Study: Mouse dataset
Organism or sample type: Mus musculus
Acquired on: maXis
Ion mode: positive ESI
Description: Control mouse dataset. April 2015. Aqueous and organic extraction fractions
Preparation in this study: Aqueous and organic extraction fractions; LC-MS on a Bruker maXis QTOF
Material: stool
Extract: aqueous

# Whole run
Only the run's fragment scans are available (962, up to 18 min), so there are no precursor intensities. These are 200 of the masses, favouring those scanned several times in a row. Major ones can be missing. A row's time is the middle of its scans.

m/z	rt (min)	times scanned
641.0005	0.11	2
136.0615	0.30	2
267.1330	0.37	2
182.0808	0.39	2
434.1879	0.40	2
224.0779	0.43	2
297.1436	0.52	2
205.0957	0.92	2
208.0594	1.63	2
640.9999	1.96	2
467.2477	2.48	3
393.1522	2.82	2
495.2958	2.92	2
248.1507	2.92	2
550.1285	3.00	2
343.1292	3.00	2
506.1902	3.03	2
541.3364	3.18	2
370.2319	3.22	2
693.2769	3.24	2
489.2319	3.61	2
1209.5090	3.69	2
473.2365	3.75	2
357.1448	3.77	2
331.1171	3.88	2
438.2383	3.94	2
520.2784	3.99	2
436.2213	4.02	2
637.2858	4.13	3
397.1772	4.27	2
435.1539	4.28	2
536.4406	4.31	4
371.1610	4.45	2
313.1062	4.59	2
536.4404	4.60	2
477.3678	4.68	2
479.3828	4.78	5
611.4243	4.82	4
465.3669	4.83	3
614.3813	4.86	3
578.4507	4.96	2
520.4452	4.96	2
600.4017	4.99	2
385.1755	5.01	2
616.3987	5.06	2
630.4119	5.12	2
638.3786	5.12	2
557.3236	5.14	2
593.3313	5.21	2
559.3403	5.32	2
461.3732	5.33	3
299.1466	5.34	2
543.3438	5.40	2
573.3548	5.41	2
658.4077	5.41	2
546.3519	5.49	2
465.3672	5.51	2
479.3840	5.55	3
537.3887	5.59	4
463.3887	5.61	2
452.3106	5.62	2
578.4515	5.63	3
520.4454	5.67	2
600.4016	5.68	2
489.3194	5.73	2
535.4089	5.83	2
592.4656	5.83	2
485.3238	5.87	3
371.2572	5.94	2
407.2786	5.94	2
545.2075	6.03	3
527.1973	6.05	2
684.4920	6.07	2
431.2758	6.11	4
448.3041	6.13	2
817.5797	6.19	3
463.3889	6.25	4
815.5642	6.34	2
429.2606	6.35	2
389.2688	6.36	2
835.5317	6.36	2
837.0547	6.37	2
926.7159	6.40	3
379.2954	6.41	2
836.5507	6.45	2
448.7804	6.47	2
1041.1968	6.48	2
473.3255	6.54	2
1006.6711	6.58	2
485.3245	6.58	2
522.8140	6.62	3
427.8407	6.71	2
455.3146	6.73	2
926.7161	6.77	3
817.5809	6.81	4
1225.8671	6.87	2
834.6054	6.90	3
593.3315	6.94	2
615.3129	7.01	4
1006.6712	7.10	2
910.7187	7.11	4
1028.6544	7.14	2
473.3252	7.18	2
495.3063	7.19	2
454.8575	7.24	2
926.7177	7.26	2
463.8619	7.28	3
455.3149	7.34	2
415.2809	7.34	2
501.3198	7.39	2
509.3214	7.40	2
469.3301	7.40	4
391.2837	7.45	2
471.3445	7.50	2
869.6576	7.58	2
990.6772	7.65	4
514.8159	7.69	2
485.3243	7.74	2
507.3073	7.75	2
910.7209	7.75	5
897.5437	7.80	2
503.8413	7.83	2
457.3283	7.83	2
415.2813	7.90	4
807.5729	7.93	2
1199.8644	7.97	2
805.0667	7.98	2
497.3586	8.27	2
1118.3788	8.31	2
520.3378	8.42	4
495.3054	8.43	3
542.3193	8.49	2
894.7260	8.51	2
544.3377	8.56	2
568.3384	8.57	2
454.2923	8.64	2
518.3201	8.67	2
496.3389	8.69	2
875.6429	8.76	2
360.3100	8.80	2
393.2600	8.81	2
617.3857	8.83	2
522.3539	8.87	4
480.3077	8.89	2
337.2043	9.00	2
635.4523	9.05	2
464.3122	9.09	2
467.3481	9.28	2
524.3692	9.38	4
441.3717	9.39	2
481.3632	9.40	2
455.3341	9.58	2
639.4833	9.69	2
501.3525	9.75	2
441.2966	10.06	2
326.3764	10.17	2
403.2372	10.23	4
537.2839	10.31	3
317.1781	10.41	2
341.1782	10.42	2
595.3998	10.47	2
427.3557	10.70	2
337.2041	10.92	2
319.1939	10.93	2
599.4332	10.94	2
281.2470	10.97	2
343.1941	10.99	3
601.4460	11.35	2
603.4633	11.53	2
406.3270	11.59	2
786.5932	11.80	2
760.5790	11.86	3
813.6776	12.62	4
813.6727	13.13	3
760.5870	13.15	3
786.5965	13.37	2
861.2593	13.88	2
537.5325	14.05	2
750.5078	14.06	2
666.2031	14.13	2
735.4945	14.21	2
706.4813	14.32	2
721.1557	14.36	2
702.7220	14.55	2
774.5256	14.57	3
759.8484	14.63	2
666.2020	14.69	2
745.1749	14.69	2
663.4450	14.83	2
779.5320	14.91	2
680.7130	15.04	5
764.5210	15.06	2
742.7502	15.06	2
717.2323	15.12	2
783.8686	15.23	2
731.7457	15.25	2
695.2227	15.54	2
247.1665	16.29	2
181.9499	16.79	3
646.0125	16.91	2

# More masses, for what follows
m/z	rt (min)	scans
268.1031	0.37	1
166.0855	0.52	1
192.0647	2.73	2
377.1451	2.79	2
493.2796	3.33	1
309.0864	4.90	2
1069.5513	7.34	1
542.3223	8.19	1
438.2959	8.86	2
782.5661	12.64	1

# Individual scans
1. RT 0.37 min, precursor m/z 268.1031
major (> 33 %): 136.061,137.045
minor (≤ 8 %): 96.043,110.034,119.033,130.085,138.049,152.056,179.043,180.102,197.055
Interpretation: [M+H]+ of C10H13N5O4, probably Adenosine, Nc1ncnc2c1ncn2C1OC(CO)C(O)C1O.
Peak assignments: 96.043 = C5H6NO+; 119.033 = C4H7O4+; 130.085 = C6H12NO2+; 136.061 = C5H6N5+ protonated adenine; 137.045 = C5H5N4O+
Chance of each structure for C10H13N5O4 [M+H]+: 76% Adenosine, Nc1ncnc2c1ncn2C1OC(CO)C(O)C1O; 24% something else

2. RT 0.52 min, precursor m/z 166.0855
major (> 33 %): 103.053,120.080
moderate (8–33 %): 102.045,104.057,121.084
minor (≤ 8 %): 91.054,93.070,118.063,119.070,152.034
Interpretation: C9H11NO2, seen as [M+H]+; assigned to Phenylalanine, NC(Cc1ccccc1)C(=O)O. Likely class: Carboxylic acids and derivatives.
Peak assignments: 91.054 = C7H7+ benzyl/tropylium; 93.070 = C7H9+ (piece *Cc1ccccc1); 102.045 = C8H6+•; 103.053 = C8H7+ loss of CH5NO2; 120.080 = C8H10N+ phenylalanine immonium
Chance of each structure for C9H11NO2 [M+H]+: 91% Phenylalanine, NC(Cc1ccccc1)C(=O)O; 9% something else

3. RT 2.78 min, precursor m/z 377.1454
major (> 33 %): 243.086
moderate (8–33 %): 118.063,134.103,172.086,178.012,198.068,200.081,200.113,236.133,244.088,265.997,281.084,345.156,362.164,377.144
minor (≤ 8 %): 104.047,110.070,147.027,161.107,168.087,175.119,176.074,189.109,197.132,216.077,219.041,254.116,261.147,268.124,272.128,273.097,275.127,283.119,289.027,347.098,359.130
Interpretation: Tentatively Riboflavin, Cc1cc2nc3c(=O)[nH]c(=O)nc-3n(CC(O)C(O)C(O)CO)c2cc1C (C17H20N4O6, [M+H]+).
Peak assignments: 110.070 = C5H8N3+; 147.027 = C5H7O5+; 161.107 = C10H13N2+; 168.087 = C5H14NO5+; 172.086 = C10H10N3+; 175.119 = C6H15N4O2+; 197.132 = C15H17+; 200.081 = C11H10N3O+; 254.116 = C16H16NO2+; 272.128 = C16H18NO3+; 273.097 = C13H13N4O3+; 283.119 = C15H15N4O2+ loss of C2H6O4; 347.098 = C15H15N4O6+ loss of C2H6; 377.144 = precursor
Chance of each structure for C17H20N4O6 [M+H]+: 68% Riboflavin, Cc1cc2nc3c(=O)[nH]c(=O)nc-3n(CC(O)C(O)C(O)CO)c2cc1C; 8% Cc1cc2nc(-c3nnco3)c(=O)n(CC(O)C(O)C(O)CO)c2cc1C; 5% Cc1cc2nc3[nH]c(=O)n(CC(O)C(O)C(O)CO)c(=O)c3nc2cc1C; 19% something else

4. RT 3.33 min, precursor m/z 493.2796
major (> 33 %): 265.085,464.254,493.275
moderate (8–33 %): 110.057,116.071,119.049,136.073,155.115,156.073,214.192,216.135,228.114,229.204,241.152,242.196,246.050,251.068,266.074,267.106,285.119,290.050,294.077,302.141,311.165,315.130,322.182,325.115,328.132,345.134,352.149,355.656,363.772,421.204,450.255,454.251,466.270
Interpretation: Tentatively O=C1C2c3cc(ccc3OC2c2ccc(O)cc2)C2CC(O)=NCCCN1CCCCNCCCN2 or a related isomer (C28H36N4O4, [M+H]+). This scan alone may not settle the call.
Peak assignments: 110.057 = C4H6N4+•; 116.071 = C5H10NO2+; 119.049 = C8H7O+; 228.114 = C15H16O2+•; 246.050 = C11H8N3O4+; 251.068 = C16H11O3+; 265.085 = C17H13O3+; 267.106 = C11H15N4O4+; 302.141 = C20H18N2O+•; 315.130 = C17H19N2O4+; 325.115 = C18H17N2O4+; 345.134 = C22H19NO3+•; 464.254 = C27H34N3O4+ loss of CH3N; 466.270 = C27H36N3O4+ loss of HCN; 493.275 = precursor
Chance of each structure for C28H36N4O4 [M+H]+: 31% O=C1C2c3cc(ccc3OC2c2ccc(O)cc2)C2CC(O)=NCCCN1CCCCNCCCN2; 11% O=C1CC2NCCCNCCCCN(CCCN1)C(=O)C=Cc1ccc(O)c(c1)Oc1ccc2cc1; 10% O=C1CC2NCCCNCCCCN(CCCN1)C(=O)C1c3c(cccc32)OC1c1ccc(O)cc1; 5% O=C1CC2NCCCCNCCCN(CCCN1)C(=O)C1c3cc2ccc3OC1c1ccc(O)cc1; 43% something else

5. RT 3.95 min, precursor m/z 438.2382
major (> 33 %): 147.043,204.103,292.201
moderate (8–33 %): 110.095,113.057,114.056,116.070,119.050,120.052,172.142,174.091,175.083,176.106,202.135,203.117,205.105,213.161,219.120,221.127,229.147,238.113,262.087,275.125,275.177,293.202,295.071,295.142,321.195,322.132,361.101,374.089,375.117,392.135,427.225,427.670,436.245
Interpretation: [M+H]+ of C25H31N3O4, probably Dicoumaroyl Spermidine, O=C(C=Cc1ccc(O)cc1)NCCCCNCCCNC(=O)C=Cc1ccc(O)cc1.
Peak assignments: 110.095 = C7H12N+; 116.070 = C5H10NO2+; 147.043 = C9H7O2+ coumaroyl acylium; 174.091 = C11H12NO+; 176.106 = C11H14NO+; 202.135 = C14H18O+•; 203.117 = C12H15N2O+; 221.127 = C12H17N2O2+ (piece *NCCCNC(=O)C=Cc1ccc(O)cc1); 229.147 = C15H19NO+•; 275.177 = C21H23+; 292.201 = C16H26N3O2+; 295.071 = C16H11N2O4+; 295.142 = C18H19N2O2+; 321.195 = C21H25N2O+; 322.132 = C22H16N3+
Chance of each structure for C25H31N3O4 [M+H]+: 79% Dicoumaroyl Spermidine, O=C(C=Cc1ccc(O)cc1)NCCCCNCCCNC(=O)C=Cc1ccc(O)cc1; 21% something else

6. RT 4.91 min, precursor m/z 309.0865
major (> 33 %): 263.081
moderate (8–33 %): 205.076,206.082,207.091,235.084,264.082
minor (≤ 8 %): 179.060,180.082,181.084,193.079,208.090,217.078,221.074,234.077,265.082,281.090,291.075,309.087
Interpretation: [M+H]+ of C17H12N2O4, probably Flazin, O=C(O)c1cc2c([nH]c3ccccc32)c(-c2ccc(CO)o2)n1.
Peak assignments: 205.076 = C14H9N2+; 206.082 = C14H10N2+•; 207.091 = C14H11N2+; 235.084 = C15H11N2O+ loss of C2H2O3; 263.081 = C16H11N2O2+ loss of CH2O2; 281.090 = C16H13N2O3+ loss of CO; 291.075 = C17H11N2O3+ loss of H2O; 309.087 = precursor
Chance of each structure for C17H12N2O4 [M+H]+: 80% Flazin, O=C(O)c1cc2c([nH]c3ccccc32)c(-c2ccc(CO)o2)n1; 20% something else

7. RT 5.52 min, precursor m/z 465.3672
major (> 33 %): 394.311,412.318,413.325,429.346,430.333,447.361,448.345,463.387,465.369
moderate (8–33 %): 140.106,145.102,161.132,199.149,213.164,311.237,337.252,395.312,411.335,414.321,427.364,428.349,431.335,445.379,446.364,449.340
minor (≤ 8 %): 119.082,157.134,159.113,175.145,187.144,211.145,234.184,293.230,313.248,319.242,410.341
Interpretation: [M+H]+ of C27H48N2O4; probably 1,3-diaminopropane-CA, CC(CCC(=O)NCCCN)C1CCC2C3C(O)CC4CC(O)CCC4(C)C3CC(O)C12C or a near isomer. Likely class: Steroids and steroid derivatives.
Peak assignments: 119.082 = C4H11N2O2+; 140.106 = C8H14NO+; 145.102 = C11H13+; 157.134 = C8H17N2O+; 159.113 = C7H15N2O2+; 161.132 = C12H17+; 175.145 = C8H19N2O2+; 187.144 = C9H19N2O2+; 199.149 = C15H19+; 213.164 = C16H21+; 234.184 = C15H24NO+; 313.248 = C17H33N2O3+; 319.242 = C24H31+; 337.252 = C24H33O+; 394.311 = C27H40NO+; 395.312 = C24H43O4+ loss of C3H6N2; 411.335 = C27H43N2O+ loss of 3 H2O; 412.318 = C27H42NO2+ loss of 2 H2O + NH3; 413.325 = C27H43NO2+•; 429.346 = C27H45N2O2+ loss of 2 H2O; 430.333 = C27H44NO3+ loss of H2O + NH3; 465.369 = precursor
Chance of each structure for C27H48N2O4 [M+H]+: 35% 1,3-diaminopropane-CA, CC(CCC(=O)NCCCN)C1CCC2C3C(O)CC4CC(O)CCC4(C)C3CC(O)C12C; 3% CC(CCC(=O)NCCCN)C1CCC2C3C(O)C(O)C4CC(O)CCC4(C)C3CCC12C (in silico); 62% something else

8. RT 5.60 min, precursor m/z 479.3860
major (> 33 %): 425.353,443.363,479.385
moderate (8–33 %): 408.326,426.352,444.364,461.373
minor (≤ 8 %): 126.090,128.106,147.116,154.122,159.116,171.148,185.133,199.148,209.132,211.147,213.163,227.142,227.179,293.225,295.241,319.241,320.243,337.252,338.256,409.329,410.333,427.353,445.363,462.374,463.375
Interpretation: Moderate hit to Putrescine-CA, CC(CCC(=O)NCCCCN)C1CCC2C3C(O)CC4CC(O)CCC4(C)C3CC(O)C12C; C28H50N2O4 as [M+H]+. The formula is firmer than the structure.
Peak assignments: 126.090 = C7H12NO+; 128.106 = C7H14NO+; 147.116 = C11H15+; 154.122 = C9H16NO+; 159.116 = C12H15+; 171.148 = C9H19N2O+; 185.133 = C14H17+; 199.148 = C15H19+; 209.132 = C16H17+; 211.147 = C16H19+; 213.163 = C16H21+; 227.142 = C16H19O+; 227.179 = C17H23+; 408.326 = C28H42NO+; 425.353 = C28H45N2O+ loss of 3 H2O; 443.363 = C28H47N2O2+ loss of 2 H2O; 461.373 = C28H49N2O3+ loss of H2O; 479.385 = precursor

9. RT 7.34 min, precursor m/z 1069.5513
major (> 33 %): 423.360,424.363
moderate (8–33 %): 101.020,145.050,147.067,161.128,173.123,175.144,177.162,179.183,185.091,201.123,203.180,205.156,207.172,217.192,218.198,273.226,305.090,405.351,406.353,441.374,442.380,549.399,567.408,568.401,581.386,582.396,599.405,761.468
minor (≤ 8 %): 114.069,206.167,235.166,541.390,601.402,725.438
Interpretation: [M+H]+ of C54H84O21; probably Soyasaponin bg, CC1=C(O)C(=O)CC(OC2CC(C)(C)CC3C4=CCC5C6(C)CCC(OC7OC(C(=O)O)C(O)C(O)C7OC7OC(CO)C(O)C(O)C7OC7OC(C)C(O)C(O)C7O)C(C)(CO)C6CCC5(C)C4(C)CCC23C)O1 or a near isomer.

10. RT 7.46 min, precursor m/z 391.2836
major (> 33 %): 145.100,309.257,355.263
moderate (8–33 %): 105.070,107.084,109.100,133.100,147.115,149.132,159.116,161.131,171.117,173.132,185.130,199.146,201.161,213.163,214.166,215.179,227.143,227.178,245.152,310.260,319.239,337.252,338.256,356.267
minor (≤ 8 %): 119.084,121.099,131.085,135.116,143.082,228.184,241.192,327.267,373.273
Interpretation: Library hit: 12-Ketolithocholic acid; C24H38O4; [M+H]+; CC(CCC(=O)O)C1CCC2C3CCC4CC(O)CCC4(C)C3CC(=O)C12C.
Peak assignments: 105.070 = C8H9+; 107.084 = C8H11+; 109.100 = C8H13+; 119.084 = C9H11+; 131.085 = C10H11+; 133.100 = C10H13+; 135.116 = C10H15+; 145.100 = C11H13+; 147.115 = C11H15+; 149.132 = C11H17+; 159.116 = C12H15+; 161.131 = C12H17+; 171.117 = C13H15+; 173.132 = C13H17+; 185.130 = C14H17+; 199.146 = C15H19+; 213.163 = C16H21+; 215.179 = C16H23+; 227.178 = C17H23+; 245.152 = C16H21O2+; 309.257 = C23H33+; 319.239 = C24H31+; 327.267 = C23H35O+ loss of CH2O2 + H2O; 337.252 = C24H33O+ loss of 3 H2O; 355.263 = C24H35O2+ loss of 2 H2O; 373.273 = C24H37O3+ loss of H2O

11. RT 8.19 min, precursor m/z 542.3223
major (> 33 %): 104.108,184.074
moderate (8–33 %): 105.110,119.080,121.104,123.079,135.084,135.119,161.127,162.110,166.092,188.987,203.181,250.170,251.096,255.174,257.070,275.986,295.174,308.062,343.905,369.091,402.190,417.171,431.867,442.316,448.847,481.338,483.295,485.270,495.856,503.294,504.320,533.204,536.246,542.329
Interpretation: Fragments are those of a lysophosphatidylcholine. Mass fits LPC 20:5, C28H48NO7P, as [M+H]+.
Peak assignments: 123.079 = C8H11O+; 255.174 = C18H23O+; 503.294 = C25H46NO7P+•

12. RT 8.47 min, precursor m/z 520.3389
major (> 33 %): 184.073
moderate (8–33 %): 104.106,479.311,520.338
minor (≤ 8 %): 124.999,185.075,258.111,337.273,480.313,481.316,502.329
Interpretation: [M+H]+ of LPC 18:2, C26H50NO7P (rule-based lipid annotation).
Peak assignments: 104.106 = C5H14NO+; 124.999 = C2H6O4P+; 184.073 = C5H15NO4P+; 479.311 = C24H48O7P+ loss of C2H3N; 502.329 = C26H49NO6P+ loss of H2O; 520.338 = precursor

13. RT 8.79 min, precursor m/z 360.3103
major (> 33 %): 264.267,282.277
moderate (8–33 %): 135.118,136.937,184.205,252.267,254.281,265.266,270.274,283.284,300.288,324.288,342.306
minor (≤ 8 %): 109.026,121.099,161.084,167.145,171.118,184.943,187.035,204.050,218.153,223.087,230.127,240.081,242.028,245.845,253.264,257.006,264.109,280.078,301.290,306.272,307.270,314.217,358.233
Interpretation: A weak lead: Cer 20:0;O3, C20H41NO4, [M+H]+.
Peak assignments: 184.205 = C12H26N+; 252.267 = C17H34N+; 254.281 = C17H36N+; 264.267 = C18H34N+; 282.277 = C18H36NO+ loss of C2H6O3; 300.288 = C18H38NO2+ loss of C2H4O2; 324.288 = C20H38NO2+ loss of 2 H2O

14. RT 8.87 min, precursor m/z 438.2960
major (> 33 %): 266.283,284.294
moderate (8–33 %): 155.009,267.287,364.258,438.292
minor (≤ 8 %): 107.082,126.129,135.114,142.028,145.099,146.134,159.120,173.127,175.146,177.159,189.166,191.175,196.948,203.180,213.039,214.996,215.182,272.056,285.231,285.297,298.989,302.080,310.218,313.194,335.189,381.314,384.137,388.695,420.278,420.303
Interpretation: Probably LPE O-16:1, C21H44NO6P, as [M+H]+.
Peak assignments: 155.009 = C3H8O5P+; 175.146 = C13H19+; 266.283 = C18H36N+; 284.294 = C18H38NO+; 364.258 = C18H39NO4P+ loss of C3H6O2; 438.292 = precursor

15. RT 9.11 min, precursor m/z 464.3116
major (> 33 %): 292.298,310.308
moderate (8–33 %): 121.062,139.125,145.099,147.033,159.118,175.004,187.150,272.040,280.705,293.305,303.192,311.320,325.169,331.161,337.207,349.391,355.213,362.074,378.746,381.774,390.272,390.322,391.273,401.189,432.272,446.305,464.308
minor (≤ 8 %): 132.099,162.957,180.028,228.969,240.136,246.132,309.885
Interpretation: A weak lead: LPE O-18:2, C23H46NO6P, [M+H]+.
Peak assignments: 292.298 = C20H38N+; 310.308 = C20H40NO+; 390.272 = C20H41NO4P+ loss of C3H6O2; 464.308 = precursor

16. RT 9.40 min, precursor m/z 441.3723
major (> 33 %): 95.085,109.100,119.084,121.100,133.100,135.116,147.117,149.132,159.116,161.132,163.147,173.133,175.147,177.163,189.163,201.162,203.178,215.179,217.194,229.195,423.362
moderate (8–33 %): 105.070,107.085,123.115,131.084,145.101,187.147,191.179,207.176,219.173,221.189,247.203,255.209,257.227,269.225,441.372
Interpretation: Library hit: Soyaspongenol C; C30H48O2; [M+H]+; CC1(C)C=CC2(C)CCC3(C)C(=CCC4C5(C)CCC(O)C(C)(CO)C5CCC43C)C2C1.
Peak assignments: 95.085 = C7H11+; 105.070 = C8H9+; 107.085 = C8H11+; 109.100 = C8H13+; 121.100 = C9H13+; 131.084 = C10H11+; 133.100 = C10H13+; 135.116 = C10H15+; 145.101 = C11H13+; 147.117 = C11H15+; 149.132 = C11H17+; 159.116 = C12H15+; 161.132 = C12H17+; 163.147 = C12H19+; 173.133 = C13H17+; 175.147 = C13H19+; 177.163 = C13H21+; 187.147 = C14H19+; 189.163 = C14H21+; 191.179 = C14H23+; 201.162 = C15H21+; 203.178 = C15H23+; 215.179 = C16H23+; 217.194 = C16H25+; 219.173 = C15H23O+; 221.189 = C15H25O+; 229.195 = C17H25+; 247.203 = C17H27O+; 255.209 = C19H27+; 257.227 = C19H29+; 269.225 = C20H29+; 423.362 = C30H47O+ loss of H2O; 441.372 = precursor

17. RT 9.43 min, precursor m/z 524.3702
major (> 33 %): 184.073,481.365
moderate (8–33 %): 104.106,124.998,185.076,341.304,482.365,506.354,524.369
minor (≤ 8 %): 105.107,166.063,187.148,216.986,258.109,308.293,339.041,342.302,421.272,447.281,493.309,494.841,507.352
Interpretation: [M+H]+ of LPC 18:0, C26H54NO7P (rule-based lipid annotation).
Peak assignments: 104.106 = C5H14NO+; 184.073 = C5H15NO4P+; 341.304 = C21H41O3+; 481.365 = C25H54O6P+ loss of HNCO; 524.369 = precursor

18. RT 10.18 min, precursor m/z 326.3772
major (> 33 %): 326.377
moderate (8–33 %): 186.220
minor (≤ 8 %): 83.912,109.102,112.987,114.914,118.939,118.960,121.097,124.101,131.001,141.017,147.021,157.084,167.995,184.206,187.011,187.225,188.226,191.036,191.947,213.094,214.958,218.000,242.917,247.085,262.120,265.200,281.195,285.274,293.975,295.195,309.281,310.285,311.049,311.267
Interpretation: Tentatively Didecyl-dimethylammonium, CCCCCCCCCC[N+](C)(C)CCCCCCCCCC or a related isomer (C22H48N, [M]+). Likely class: Organonitrogen compounds.
Peak assignments: 184.206 = C12H26N+; 186.220 = C12H28N+; 326.377 = precursor

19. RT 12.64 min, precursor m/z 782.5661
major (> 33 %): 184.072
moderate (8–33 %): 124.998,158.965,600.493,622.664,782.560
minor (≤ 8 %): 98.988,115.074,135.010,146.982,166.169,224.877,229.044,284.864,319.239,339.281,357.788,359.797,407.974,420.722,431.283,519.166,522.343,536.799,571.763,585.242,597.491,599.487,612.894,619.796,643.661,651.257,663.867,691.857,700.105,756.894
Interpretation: Probably PC 36:4, C44H80NO8P, as [M+H]+.
Peak assignments: 115.074 = C6H11O2+; 124.998 = C2H6O4P+; 184.072 = C5H15NO4P+; 782.560 = precursor

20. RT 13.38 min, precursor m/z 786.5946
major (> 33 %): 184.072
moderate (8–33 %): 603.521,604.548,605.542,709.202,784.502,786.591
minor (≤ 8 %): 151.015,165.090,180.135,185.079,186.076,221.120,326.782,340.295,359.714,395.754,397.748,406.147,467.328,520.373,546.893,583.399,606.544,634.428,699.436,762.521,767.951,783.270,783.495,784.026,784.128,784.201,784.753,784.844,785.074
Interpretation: [M+H]+ of PC 36:2, C44H84NO8P (rule-based lipid annotation). Sum composition; the individual chains are not resolved.
Peak assignments: 151.015 = C4H8O4P+; 165.090 = C10H13O2+; 184.072 = C5H15NO4P+; 185.079 = C9H13O4+; 467.328 = C27H48O4P+; 520.373 = C27H55NO6P+; 786.591 = precursor

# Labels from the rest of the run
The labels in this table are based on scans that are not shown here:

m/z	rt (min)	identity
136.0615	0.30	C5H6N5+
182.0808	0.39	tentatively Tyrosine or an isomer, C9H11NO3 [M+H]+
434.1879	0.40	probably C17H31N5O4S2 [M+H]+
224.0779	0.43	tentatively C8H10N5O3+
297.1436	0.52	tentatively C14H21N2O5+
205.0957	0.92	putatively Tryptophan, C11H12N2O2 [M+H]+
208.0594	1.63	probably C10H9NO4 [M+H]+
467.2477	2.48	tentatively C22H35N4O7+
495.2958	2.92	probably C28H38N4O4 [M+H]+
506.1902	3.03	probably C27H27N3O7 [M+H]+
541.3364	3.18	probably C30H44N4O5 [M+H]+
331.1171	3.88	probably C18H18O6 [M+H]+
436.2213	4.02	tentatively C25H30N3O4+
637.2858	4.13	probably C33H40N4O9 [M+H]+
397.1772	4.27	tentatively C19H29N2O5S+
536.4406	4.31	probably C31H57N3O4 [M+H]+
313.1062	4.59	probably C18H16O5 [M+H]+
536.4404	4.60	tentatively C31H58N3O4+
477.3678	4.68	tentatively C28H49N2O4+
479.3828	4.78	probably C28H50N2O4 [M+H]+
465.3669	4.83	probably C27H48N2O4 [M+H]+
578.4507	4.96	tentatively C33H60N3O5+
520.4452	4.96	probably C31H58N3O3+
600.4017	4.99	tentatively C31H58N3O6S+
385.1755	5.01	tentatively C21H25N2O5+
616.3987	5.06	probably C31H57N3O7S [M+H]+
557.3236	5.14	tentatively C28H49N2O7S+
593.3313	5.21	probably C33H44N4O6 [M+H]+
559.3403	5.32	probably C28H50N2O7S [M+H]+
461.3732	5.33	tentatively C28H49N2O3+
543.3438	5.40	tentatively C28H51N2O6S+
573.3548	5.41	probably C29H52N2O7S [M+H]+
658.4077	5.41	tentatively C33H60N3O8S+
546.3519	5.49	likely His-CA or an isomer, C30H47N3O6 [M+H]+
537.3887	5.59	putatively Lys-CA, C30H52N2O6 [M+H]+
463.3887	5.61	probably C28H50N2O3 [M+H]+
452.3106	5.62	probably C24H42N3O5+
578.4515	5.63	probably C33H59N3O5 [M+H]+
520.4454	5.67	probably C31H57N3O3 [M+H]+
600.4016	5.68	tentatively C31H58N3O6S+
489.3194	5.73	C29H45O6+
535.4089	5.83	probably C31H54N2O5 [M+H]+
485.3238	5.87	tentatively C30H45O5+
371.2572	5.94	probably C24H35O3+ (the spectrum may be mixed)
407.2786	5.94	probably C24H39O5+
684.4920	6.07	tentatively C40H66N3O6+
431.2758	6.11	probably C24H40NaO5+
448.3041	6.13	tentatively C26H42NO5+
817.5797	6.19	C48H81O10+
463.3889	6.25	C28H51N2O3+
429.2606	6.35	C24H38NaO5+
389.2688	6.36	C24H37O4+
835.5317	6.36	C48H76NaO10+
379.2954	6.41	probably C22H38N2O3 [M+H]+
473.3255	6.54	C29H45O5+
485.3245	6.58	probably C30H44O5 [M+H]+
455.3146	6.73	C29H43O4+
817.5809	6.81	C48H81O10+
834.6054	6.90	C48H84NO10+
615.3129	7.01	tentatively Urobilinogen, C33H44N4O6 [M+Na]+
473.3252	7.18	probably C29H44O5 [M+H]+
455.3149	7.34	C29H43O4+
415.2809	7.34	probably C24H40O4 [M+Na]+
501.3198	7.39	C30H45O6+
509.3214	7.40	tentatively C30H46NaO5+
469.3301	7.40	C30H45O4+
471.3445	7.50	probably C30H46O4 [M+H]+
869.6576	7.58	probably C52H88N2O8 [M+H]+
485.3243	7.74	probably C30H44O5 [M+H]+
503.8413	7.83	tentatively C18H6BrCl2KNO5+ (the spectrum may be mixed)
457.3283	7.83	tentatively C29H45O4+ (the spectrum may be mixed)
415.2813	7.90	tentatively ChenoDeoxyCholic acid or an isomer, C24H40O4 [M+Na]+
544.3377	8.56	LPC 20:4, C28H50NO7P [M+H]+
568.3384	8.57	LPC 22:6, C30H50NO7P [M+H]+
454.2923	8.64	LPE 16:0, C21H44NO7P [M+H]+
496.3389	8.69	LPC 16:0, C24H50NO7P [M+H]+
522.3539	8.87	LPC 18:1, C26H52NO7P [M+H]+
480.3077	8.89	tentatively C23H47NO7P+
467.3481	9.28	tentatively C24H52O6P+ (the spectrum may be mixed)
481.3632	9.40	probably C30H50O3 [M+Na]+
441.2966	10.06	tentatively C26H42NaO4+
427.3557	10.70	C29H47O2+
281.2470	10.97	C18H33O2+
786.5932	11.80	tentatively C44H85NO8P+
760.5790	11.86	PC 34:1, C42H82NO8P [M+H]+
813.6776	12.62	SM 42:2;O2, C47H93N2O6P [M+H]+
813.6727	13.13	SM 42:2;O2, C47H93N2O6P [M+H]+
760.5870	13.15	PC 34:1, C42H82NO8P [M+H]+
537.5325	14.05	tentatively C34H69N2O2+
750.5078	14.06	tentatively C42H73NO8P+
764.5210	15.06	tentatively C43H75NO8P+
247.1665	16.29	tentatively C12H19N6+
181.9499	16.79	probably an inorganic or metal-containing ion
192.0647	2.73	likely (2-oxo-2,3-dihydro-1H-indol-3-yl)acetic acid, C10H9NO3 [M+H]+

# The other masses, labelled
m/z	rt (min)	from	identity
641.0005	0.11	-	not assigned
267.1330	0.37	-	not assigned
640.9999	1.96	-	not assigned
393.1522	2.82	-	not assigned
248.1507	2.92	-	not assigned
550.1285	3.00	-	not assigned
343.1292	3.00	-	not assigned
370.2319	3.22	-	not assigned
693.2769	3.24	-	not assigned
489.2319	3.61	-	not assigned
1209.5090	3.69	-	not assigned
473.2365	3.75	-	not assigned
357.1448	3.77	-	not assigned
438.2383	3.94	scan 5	likely Dicoumaroyl Spermidine, C25H31N3O4 [M+H]+
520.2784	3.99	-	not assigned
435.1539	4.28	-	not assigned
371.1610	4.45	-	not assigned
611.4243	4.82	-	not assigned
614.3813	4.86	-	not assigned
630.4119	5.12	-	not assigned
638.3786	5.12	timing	probably [M+Na]+ of the molecule that gives 616.3987 (C31H57N3O7S)
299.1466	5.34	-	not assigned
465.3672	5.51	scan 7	likely 1,3-diaminopropane-CA or an isomer, C27H48N2O4 [M+H]+
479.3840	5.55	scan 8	tentatively Putrescine-CA or an isomer, C28H50N2O4 [M+H]+
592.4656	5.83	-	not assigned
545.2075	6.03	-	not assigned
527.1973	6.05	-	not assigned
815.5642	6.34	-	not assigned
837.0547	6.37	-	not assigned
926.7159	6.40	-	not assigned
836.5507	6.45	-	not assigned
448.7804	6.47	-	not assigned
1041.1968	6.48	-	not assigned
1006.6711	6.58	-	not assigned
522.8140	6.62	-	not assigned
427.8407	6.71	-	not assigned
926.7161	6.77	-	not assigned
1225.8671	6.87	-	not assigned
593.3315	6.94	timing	probably [M+H]+ of the molecule that gives 615.3129 (tentatively Urobilinogen)
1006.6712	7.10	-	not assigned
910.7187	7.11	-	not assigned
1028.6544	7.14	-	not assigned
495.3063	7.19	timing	probably [M+Na]+ of the molecule that gives 473.3252 (C29H44O5)
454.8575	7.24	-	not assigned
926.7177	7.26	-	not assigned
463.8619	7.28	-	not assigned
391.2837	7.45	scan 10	putatively 12-Ketolithocholic acid, C24H38O4 [M+H]+
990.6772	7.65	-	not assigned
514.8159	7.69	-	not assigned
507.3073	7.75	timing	probably [M+Na]+ of the molecule that gives 485.3243 (C30H44O5)
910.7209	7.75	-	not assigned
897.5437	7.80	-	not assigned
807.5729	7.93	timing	probably [2M+Na]+ of the molecule that gives 415.2813 (tentatively ChenoDeoxyCholic acid or an isomer)
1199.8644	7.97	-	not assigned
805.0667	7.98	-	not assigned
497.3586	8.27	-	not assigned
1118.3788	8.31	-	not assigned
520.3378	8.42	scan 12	LPC 18:2, C26H50NO7P [M+H]+
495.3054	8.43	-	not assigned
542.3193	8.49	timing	probably [M+Na]+ of the molecule that gives 520.3378 (LPC 18:2)
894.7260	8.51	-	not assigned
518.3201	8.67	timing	probably [M+Na]+ of the molecule that gives 496.3389 (LPC 16:0)
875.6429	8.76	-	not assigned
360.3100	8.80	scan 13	tentatively Cer 20:0;O3, C20H41NO4 [M+H]+
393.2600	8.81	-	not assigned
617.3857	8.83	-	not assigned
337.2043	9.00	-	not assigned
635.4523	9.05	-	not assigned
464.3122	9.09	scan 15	tentatively LPE O-18:2, C23H46NO6P [M+H]+
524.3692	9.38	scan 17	LPC 18:0, C26H54NO7P [M+H]+
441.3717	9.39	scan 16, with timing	putatively Soyaspongenol C, C30H48O2 [M+H]+, though it may just be [M+H-H2O]+ of the molecule that gives 481.3632 (C30H50O3)
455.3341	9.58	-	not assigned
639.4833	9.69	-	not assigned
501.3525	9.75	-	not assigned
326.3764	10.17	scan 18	tentatively Didecyl-dimethylammonium or an isomer, C22H48N [M]+, usually a lab contaminant
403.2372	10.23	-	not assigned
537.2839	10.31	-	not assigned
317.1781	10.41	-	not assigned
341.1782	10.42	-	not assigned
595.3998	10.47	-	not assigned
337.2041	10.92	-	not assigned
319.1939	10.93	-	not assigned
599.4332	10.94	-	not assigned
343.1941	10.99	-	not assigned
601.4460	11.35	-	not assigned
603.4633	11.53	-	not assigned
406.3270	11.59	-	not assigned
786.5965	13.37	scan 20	PC 36:2, C44H84NO8P [M+H]+
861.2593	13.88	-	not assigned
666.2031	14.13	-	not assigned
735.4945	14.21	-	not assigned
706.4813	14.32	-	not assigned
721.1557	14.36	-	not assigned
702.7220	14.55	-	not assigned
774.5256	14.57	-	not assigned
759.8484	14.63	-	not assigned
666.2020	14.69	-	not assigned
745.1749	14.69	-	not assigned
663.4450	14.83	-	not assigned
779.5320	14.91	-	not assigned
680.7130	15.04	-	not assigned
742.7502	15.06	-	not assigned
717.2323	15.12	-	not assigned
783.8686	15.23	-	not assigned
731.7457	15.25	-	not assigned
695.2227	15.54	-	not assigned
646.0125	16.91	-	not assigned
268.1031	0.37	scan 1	likely Adenosine, C10H13N5O4 [M+H]+
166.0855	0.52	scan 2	Phenylalanine, C9H11NO2 [M+H]+
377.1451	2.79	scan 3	tentatively Riboflavin, C17H20N4O6 [M+H]+
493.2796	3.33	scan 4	tentatively O=C1C2c3cc(ccc3OC2c2ccc(O)cc2)C2CC(O)=NCCCN1CCCCNCCCN2 or an isomer, C28H36N4O4 [M+H]+
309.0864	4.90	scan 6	likely Flazin, C17H12N2O4 [M+H]+
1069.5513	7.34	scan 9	likely Soyasaponin bg or an isomer, C54H84O21 [M+H]+
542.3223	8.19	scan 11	LPC 20:5, C28H48NO7P [M+H]+
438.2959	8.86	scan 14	likely LPE O-16:1, C21H44NO6P [M+H]+
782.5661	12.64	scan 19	likely PC 36:4, C44H80NO8P [M+H]+

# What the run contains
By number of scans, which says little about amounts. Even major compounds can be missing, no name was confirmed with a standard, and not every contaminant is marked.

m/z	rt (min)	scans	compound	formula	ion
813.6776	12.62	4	SM 42:2;O2	C47H93N2O6P	[M+H]+
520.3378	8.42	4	LPC 18:2	C26H50NO7P	[M+H]+
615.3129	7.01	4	tentatively Urobilinogen	C33H44N4O6	[M+Na]+
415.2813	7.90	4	tentatively ChenoDeoxyCholic acid or an isomer	C24H40O4	[M+Na]+
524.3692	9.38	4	LPC 18:0	C26H54NO7P	[M+H]+
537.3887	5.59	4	putatively Lys-CA	C30H52N2O6	[M+H]+
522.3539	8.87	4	LPC 18:1	C26H52NO7P	[M+H]+
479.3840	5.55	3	tentatively Putrescine-CA or an isomer	C28H50N2O4	[M+H]+
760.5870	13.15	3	PC 34:1	C42H82NO8P	[M+H]+
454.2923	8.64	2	LPE 16:0	C21H44NO7P	[M+H]+
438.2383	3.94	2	likely Dicoumaroyl Spermidine	C25H31N3O4	[M+H]+
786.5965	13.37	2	PC 36:2	C44H84NO8P	[M+H]+
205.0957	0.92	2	putatively Tryptophan	C11H12N2O2	[M+H]+
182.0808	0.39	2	tentatively Tyrosine or an isomer	C9H11NO3	[M+H]+
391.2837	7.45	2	putatively 12-Ketolithocholic acid	C24H38O4	[M+H]+
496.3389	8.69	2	LPC 16:0	C24H50NO7P	[M+H]+
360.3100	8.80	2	tentatively Cer 20:0;O3	C20H41NO4	[M+H]+
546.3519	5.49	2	likely His-CA or an isomer	C30H47N3O6	[M+H]+
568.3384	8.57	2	LPC 22:6	C30H50NO7P	[M+H]+
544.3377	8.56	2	LPC 20:4	C28H50NO7P	[M+H]+
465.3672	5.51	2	likely 1,3-diaminopropane-CA or an isomer	C27H48N2O4	[M+H]+
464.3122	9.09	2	tentatively LPE O-18:2	C23H46NO6P	[M+H]+
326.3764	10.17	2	tentatively Didecyl-dimethylammonium or an isomer, usually a lab contaminant	C22H48N	[M]+
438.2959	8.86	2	likely LPE O-16:1	C21H44NO6P	[M+H]+
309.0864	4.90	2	likely Flazin	C17H12N2O4	[M+H]+
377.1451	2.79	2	tentatively Riboflavin	C17H20N4O6	[M+H]+
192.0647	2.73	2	likely (2-oxo-2,3-dihydro-1H-indol-3-yl)acetic acid	C10H9NO3	[M+H]+
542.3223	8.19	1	LPC 20:5	C28H48NO7P	[M+H]+
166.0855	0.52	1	Phenylalanine	C9H11NO2	[M+H]+
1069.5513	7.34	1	likely Soyasaponin bg or an isomer	C54H84O21	[M+H]+
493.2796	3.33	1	tentatively O=C1C2c3cc(ccc3OC2c2ccc(O)cc2)C2CC(O)=NCCCN1CCCCNCCCN2 or an isomer	C28H36N4O4	[M+H]+
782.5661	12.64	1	likely PC 36:4	C44H80NO8P	[M+H]+
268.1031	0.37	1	likely Adenosine	C10H13N5O4	[M+H]+